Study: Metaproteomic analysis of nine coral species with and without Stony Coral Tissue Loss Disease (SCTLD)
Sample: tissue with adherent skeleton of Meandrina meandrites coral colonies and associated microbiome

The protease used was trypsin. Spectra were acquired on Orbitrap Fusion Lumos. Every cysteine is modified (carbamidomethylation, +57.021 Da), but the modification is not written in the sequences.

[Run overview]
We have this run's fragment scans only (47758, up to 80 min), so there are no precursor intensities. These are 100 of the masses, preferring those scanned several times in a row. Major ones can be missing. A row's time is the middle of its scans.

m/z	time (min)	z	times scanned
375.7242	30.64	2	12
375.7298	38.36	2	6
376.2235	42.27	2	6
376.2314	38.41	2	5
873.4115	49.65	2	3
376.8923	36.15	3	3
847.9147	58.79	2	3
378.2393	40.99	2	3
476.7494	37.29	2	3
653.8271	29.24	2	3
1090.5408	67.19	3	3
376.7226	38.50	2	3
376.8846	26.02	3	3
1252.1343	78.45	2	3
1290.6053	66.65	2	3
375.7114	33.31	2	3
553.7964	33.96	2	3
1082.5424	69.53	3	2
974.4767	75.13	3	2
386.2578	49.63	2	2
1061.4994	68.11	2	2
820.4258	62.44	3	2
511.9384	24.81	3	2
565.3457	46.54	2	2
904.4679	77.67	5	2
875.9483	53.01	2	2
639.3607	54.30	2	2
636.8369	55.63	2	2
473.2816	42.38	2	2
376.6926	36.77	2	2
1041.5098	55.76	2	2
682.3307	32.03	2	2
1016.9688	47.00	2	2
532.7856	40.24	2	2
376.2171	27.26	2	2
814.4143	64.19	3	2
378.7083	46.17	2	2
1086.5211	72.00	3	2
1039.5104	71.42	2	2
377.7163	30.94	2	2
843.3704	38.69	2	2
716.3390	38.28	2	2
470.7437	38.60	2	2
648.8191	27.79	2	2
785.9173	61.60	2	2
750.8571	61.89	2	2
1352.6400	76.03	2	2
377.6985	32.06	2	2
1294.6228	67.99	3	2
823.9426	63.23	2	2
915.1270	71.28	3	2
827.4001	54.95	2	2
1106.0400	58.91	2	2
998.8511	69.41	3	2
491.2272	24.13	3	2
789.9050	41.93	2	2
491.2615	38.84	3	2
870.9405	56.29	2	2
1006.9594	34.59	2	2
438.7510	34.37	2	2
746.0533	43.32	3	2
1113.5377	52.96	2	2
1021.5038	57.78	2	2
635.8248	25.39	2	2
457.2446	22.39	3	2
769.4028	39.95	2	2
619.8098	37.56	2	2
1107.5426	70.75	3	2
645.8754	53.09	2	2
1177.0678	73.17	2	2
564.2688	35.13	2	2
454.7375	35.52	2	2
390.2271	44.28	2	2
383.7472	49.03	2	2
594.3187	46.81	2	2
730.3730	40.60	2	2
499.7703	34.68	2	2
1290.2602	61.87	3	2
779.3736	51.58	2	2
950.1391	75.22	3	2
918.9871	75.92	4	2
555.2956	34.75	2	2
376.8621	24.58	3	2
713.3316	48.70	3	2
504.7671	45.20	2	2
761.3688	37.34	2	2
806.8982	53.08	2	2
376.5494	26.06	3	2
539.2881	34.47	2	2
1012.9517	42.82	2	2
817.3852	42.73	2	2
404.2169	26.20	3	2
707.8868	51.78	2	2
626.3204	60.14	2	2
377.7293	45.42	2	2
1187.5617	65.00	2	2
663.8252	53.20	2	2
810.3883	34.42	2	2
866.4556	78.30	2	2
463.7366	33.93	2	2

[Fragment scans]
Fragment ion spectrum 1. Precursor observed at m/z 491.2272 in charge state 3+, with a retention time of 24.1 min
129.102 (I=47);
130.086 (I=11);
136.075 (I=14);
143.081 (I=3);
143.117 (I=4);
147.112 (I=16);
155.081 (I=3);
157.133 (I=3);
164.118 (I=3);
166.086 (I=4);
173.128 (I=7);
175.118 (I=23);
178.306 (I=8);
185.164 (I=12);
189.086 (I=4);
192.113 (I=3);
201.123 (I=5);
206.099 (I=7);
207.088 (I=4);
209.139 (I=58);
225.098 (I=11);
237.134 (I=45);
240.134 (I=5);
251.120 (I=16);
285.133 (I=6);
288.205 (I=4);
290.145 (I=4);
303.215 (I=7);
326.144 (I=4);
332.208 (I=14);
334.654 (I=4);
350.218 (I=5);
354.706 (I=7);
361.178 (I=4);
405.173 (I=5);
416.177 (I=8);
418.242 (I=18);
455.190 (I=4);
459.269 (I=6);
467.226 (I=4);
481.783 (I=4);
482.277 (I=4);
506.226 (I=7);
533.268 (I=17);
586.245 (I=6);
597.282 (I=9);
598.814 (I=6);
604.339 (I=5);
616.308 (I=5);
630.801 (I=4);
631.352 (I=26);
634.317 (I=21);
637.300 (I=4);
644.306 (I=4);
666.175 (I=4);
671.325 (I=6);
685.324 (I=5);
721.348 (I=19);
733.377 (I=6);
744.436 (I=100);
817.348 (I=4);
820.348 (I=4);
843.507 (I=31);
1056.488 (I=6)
Assignment: MFHSTFSTDDRK (almost certain, 99%)
Annotation:
- 129.102: y1-H2O
- 634.317: y5
- 721.348: y6
- 418.242: y3
- 533.268: y4
- 147.112: y1
- 251.120: a2
- 130.086: y1-NH3
- 597.282: y10++
- 416.177: b3
- 303.215: y2
- 586.245: b5-H2O
- 1056.488: y9
- 616.308: y5-H2O
- 361.178: y6++
- 820.348: b7-H2O
- 326.144: internal-HST

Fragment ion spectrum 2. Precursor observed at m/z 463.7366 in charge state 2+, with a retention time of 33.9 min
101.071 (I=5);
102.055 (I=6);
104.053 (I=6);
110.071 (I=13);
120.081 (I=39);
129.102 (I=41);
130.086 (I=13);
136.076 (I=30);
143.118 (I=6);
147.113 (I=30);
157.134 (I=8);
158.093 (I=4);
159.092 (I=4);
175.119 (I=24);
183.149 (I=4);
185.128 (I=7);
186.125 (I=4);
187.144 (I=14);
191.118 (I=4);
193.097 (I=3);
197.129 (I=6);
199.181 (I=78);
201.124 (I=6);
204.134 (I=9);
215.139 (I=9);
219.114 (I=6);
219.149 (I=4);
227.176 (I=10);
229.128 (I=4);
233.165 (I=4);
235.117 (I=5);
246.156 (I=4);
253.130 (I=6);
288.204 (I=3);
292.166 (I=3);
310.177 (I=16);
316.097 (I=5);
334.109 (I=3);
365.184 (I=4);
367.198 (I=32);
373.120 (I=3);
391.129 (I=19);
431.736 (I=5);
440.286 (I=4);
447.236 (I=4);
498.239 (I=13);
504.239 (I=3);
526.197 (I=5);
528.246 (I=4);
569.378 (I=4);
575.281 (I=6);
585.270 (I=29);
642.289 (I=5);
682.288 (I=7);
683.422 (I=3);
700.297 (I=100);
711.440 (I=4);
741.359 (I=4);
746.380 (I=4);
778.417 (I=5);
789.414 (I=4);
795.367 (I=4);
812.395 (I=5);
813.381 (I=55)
Assignment: LLDSMGYK (almost certain, 99%)
Annotation:
- 700.297: y6
- 199.181: a2
- 813.381: y7
- 129.102: y1-H2O
- 367.198: y3
- 147.113: y1
- 136.076: imm. Y
- 585.270: y5
- 391.129: internal-DSMG
- 310.177: y2
- 130.086: y1-NH3
- 498.239: y4
- 227.176: b2
- 682.288: y6-H2O
- 104.053: imm. M
- 316.097: internal-DSM-H2O
- 795.367: y7-H2O
- 334.109: internal-DSM
- 292.166: y2-H2O

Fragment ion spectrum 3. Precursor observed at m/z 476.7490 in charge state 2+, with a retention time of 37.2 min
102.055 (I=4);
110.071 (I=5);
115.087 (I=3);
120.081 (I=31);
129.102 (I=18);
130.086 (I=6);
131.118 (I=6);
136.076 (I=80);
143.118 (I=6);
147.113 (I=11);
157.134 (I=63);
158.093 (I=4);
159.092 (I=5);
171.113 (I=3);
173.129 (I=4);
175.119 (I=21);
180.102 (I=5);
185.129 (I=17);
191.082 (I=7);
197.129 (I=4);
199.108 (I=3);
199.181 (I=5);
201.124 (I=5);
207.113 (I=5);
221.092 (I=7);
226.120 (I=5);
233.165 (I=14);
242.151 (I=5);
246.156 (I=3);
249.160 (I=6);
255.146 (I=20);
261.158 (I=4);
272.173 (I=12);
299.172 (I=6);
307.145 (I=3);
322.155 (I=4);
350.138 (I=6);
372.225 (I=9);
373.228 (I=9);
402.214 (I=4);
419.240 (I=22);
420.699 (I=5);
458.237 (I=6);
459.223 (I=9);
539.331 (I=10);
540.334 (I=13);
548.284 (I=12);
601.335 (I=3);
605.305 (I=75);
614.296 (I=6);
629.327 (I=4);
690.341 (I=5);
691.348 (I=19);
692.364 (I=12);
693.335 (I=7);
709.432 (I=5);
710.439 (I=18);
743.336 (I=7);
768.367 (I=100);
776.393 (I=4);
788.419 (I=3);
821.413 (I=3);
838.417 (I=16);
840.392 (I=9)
Assignment: ALYGEFPR (almost certain, 99%)
Annotation:
- 768.367: y6
- 136.076: imm. Y
- 605.305: y5
- 157.134: a2
- 120.081: imm. F
- 419.240: y3
- 175.119: y1
- 255.146: y2-NH3
- 185.129: b2
- 272.173: y2
- 548.284: y4
- 221.092: internal-YG
- 350.138: internal-YGE
- 158.093: y1-NH3
- 102.055: imm. E
- 402.214: y3-NH3

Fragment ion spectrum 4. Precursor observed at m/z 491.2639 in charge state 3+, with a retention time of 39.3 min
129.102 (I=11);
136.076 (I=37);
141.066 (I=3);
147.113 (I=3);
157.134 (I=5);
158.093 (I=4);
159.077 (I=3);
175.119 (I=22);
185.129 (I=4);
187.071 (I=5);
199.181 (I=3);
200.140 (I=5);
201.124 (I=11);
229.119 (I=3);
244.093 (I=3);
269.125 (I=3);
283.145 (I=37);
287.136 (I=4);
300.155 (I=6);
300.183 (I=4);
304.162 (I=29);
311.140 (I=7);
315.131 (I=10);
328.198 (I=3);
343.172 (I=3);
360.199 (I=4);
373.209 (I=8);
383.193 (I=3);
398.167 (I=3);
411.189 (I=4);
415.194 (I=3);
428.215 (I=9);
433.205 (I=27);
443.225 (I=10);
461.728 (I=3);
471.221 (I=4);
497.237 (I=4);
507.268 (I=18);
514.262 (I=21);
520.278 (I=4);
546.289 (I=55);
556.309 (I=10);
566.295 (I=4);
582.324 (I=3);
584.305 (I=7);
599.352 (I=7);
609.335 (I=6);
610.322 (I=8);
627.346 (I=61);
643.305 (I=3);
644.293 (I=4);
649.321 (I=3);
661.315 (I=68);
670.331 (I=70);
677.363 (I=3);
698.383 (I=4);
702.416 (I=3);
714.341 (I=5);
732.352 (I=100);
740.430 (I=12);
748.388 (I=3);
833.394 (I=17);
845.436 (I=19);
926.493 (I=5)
Assignment: AKQDALIADLEER (almost certain, 99%)
Annotation:
- 732.352: y6
- 661.315: y5
- 627.346: b6
- 546.289: y4
- 304.162: y2
- 433.205: y3
- 175.119: y1
- 514.262: b5
- 845.436: y7
- 740.430: b7
- 201.124: internal-DL-CO
- 315.131: internal-QDA
- 443.225: b4
- 428.215: internal-QDAL
- 610.322: b6-NH3
- 599.352: a6
- 609.335: b6-H2O
- 300.155: internal-DAL
- 714.341: y6-H2O
- 187.071: internal-DA
- 926.493: b9
- 200.140: b2
- 157.134: internal-AL-CO
- 158.093: y1-NH3
- 287.136: y2-NH3
- 185.129: internal-AL
- 497.237: b5-NH3
- 644.293: y5-NH3
- 229.119: internal-DL
- 159.077: internal-DA-CO
- 244.093: internal-QD
- 415.194: y3-H2O
- 328.198: b3
- 643.305: y5-H2O

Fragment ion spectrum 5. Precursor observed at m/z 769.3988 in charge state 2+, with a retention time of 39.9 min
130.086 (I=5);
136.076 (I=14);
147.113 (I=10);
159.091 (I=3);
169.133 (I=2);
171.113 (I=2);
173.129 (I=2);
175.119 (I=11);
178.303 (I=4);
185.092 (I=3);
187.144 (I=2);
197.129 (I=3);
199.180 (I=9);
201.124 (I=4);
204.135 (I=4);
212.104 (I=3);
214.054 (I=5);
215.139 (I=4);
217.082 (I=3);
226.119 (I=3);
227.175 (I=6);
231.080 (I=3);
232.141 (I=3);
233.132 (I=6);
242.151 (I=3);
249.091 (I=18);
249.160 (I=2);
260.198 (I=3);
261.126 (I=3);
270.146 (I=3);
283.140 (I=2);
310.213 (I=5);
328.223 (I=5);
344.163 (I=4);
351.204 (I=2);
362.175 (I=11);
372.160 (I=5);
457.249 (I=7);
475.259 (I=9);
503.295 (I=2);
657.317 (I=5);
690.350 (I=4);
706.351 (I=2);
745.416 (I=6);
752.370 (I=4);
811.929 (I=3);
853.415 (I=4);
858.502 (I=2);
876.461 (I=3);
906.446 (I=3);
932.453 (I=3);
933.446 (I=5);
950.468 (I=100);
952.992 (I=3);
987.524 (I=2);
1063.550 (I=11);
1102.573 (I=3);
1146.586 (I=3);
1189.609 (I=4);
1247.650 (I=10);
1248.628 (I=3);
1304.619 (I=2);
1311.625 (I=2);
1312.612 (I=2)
Assignment: ILTM[Oxidation]IPYTQTQGR (highly likely, 90%)
Annotation:
- 950.468: y8
- 249.091: internal-TM[Oxidation]
- 136.076: imm. Y
- 1063.550: y9
- 362.175: internal-LTM[Oxidation]
- 175.119: y1
- 475.259: b4
- 199.180: a2
- 457.249: b4-H2O
- 233.132: internal-M[Oxidation]I-CO
- 227.175: b2
- 310.213: b3-H2O
- 933.446: y8-NH3
- 328.223: b3
- 690.350: y6
- 215.139: internal-LT
- 344.163: internal-LTM[Oxidation]-H2O
- 853.415: y7
- 261.126: internal-M[Oxidation]I
- 231.080: internal-TM[Oxidation]-H2O
- 932.453: y8-H2O
- 1146.586: y10-CH4SO
- 197.129: internal-LT-H2O
- 232.141: y2
- 187.144: internal-LT-CO
- 1311.625: y11

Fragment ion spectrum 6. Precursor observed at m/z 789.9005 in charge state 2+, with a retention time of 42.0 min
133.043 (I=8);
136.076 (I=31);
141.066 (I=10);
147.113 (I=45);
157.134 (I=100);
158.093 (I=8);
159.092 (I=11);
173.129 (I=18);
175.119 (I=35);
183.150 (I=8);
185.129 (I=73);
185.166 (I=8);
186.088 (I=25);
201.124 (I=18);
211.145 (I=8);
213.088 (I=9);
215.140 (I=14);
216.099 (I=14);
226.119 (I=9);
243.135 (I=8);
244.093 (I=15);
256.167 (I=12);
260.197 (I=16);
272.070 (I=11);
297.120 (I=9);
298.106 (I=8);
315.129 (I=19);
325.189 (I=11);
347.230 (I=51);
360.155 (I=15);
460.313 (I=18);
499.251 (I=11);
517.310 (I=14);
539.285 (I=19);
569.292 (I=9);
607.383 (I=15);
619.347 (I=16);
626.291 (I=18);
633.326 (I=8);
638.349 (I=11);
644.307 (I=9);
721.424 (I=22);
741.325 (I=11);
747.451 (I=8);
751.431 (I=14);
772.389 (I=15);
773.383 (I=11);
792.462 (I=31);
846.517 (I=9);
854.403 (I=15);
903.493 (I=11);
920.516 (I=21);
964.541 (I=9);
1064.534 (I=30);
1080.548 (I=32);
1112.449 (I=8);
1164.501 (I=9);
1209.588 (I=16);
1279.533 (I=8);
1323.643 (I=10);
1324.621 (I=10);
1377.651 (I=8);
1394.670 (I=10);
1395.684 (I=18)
Assignment: AIANECQANFISIK (almost certain, 99%)
Annotation:
- 157.134: a2
- 185.129: b2
- 347.230: y3
- 147.113: y1
- 1080.548: y9
- 792.462: y7
- 186.088: internal-AN
- 721.424: y6
- 920.516: y8
- 315.129: internal-ANE
- 201.124: internal-IS
- 173.129: internal-IS-CO
- 460.313: y4
- 1209.588: y10
- 260.197: y2
- 607.383: y5
- 244.093: internal-NE
- 216.099: internal-NE-CO
- 256.167: b3
- 903.493: y8-NH3
- 499.251: b5
- 1394.670: y12
- 1323.643: y11
- 297.120: internal-ANE-H2O
- 133.043: imm. C(cam)
- 158.093: internal-AN-CO
- 1377.651: y12-NH3

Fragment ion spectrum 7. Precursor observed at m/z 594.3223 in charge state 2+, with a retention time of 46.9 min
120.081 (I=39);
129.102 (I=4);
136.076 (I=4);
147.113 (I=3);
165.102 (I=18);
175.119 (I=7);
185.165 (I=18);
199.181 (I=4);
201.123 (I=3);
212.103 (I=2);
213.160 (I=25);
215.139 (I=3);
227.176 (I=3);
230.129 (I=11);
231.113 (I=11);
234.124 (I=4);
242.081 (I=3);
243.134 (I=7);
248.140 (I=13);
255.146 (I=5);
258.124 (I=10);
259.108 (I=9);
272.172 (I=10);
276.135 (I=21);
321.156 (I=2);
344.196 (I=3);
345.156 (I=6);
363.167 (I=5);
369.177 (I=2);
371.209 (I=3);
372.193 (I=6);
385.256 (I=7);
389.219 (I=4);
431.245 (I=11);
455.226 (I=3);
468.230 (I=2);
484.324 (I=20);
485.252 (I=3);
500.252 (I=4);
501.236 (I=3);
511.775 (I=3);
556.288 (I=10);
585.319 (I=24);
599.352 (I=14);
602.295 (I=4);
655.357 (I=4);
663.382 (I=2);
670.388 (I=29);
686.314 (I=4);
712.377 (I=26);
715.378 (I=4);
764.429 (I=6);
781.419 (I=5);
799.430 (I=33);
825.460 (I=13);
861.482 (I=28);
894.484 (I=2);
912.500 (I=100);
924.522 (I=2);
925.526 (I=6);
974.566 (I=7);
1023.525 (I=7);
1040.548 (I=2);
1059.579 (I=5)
Assignment: QFLEADVLPR (highly likely, 90%)
Annotation:
- 120.081: imm. F
- 799.430: y7
- 670.388: y6
- 213.160: internal-VL
- 585.319: prec-H2O++
- 276.135: b2
- 484.324: y4
- 185.165: internal-VL-CO
- 599.352: y5
- 248.140: a2
- 258.124: b2-H2O
- 272.172: y2
- 259.108: b2-NH3
- 175.119: y1
- 385.256: y3
- 243.134: internal-LE
- 372.193: b3-NH3
- 1059.579: y9
- 255.146: y2-NH3
- 781.419: y7-H2O
- 686.314: b6-H2O
- 389.219: b3
- 500.252: b4-H2O
- 371.209: b3-H2O
- 215.139: internal-LE-CO
- 501.236: b4-NH3

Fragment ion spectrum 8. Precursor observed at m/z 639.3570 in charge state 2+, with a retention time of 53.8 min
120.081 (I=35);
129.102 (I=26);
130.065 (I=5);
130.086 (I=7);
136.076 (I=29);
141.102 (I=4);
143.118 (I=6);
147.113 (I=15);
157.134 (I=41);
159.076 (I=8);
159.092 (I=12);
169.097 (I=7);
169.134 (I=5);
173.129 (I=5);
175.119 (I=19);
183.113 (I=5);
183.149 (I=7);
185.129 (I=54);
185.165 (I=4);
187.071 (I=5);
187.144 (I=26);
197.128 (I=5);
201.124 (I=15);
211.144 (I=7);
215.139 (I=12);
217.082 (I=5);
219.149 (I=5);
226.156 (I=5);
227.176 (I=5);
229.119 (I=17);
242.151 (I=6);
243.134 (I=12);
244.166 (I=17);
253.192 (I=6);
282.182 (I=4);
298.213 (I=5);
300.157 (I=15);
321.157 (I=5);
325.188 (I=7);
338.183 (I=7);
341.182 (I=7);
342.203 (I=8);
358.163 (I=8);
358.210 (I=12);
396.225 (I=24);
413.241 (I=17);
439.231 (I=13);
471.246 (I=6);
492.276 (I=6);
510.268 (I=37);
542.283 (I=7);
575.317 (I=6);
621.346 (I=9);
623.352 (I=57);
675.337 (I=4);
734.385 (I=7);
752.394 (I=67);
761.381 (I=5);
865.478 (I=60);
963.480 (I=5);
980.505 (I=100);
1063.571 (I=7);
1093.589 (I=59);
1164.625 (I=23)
Assignment: LALDLEIATYR (highly likely, 95%); or LALDIEIATYR (less likely, 5%)
Annotation (top candidate):
- 980.505: y8
- 752.394: y6
- 865.478: y7
- 1093.589: y9
- 623.352: y5
- 185.129: b2
- 157.134: a2
- 510.268: y4
- 136.076: imm. Y
- 1164.625: y10
- 175.119: y1
- 229.119: internal-LD
- 413.241: b4
- 201.124: internal-LD-CO
- 300.157: internal-ALD
- 439.231: y3
- 215.139: internal-LE-CO
- 243.134: internal-LE
- 342.203: internal-LDL
- 358.163: internal-DLE
- 338.183: y2
- 734.385: y6-H2O
- 471.246: internal-LDLE
- 298.213: b3
- 963.480: y8-NH3
- 321.157: y2-NH3

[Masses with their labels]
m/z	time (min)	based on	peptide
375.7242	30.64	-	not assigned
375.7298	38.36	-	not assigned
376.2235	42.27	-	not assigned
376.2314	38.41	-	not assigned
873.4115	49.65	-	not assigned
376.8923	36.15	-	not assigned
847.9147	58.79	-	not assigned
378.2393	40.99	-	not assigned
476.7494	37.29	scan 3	ALYGEFPR
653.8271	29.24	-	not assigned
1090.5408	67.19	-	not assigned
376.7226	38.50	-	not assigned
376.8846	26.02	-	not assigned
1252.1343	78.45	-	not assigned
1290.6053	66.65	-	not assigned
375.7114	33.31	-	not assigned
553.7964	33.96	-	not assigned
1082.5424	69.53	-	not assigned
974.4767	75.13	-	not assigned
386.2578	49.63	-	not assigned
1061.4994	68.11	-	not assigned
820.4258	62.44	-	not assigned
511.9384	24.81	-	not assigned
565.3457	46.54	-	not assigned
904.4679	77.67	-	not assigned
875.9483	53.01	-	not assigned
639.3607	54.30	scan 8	LALDLEIATYR
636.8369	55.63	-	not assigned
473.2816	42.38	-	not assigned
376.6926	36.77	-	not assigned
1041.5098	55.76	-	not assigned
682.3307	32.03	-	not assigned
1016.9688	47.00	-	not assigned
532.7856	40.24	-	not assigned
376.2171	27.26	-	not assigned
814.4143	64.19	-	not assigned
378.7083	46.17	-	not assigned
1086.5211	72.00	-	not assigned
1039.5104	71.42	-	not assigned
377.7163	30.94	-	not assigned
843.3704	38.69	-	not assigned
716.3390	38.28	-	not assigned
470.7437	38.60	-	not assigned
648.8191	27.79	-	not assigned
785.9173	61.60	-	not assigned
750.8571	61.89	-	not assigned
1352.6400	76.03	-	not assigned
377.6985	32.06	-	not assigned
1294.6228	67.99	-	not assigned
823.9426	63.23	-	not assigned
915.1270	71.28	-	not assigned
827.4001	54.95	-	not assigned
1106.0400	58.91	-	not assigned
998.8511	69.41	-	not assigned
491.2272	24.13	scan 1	MFHSTFSTDDRK
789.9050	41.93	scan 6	AIANECQANFISIK
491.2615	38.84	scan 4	AKQDALIADLEER
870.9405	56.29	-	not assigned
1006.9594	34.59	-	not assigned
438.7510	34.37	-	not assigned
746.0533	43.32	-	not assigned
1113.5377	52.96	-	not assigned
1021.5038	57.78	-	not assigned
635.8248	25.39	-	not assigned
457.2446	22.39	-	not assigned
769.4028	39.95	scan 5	ILTM[Oxidation]IPYTQTQGR
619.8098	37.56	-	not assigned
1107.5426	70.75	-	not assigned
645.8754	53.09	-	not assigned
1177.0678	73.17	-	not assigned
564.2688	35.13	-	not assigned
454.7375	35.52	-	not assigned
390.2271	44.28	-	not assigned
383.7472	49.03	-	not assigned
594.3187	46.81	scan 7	QFLEADVLPR
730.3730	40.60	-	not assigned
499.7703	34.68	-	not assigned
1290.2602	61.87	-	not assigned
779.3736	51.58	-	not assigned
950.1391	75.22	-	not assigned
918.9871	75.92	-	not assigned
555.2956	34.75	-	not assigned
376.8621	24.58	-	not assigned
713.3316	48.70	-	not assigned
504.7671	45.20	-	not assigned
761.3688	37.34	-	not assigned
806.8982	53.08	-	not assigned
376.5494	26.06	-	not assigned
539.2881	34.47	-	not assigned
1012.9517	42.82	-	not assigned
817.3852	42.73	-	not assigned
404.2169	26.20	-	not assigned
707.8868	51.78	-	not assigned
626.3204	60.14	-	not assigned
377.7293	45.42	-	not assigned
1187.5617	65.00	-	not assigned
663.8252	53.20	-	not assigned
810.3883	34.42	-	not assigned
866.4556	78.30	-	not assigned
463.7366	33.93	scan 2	LLDSMGYK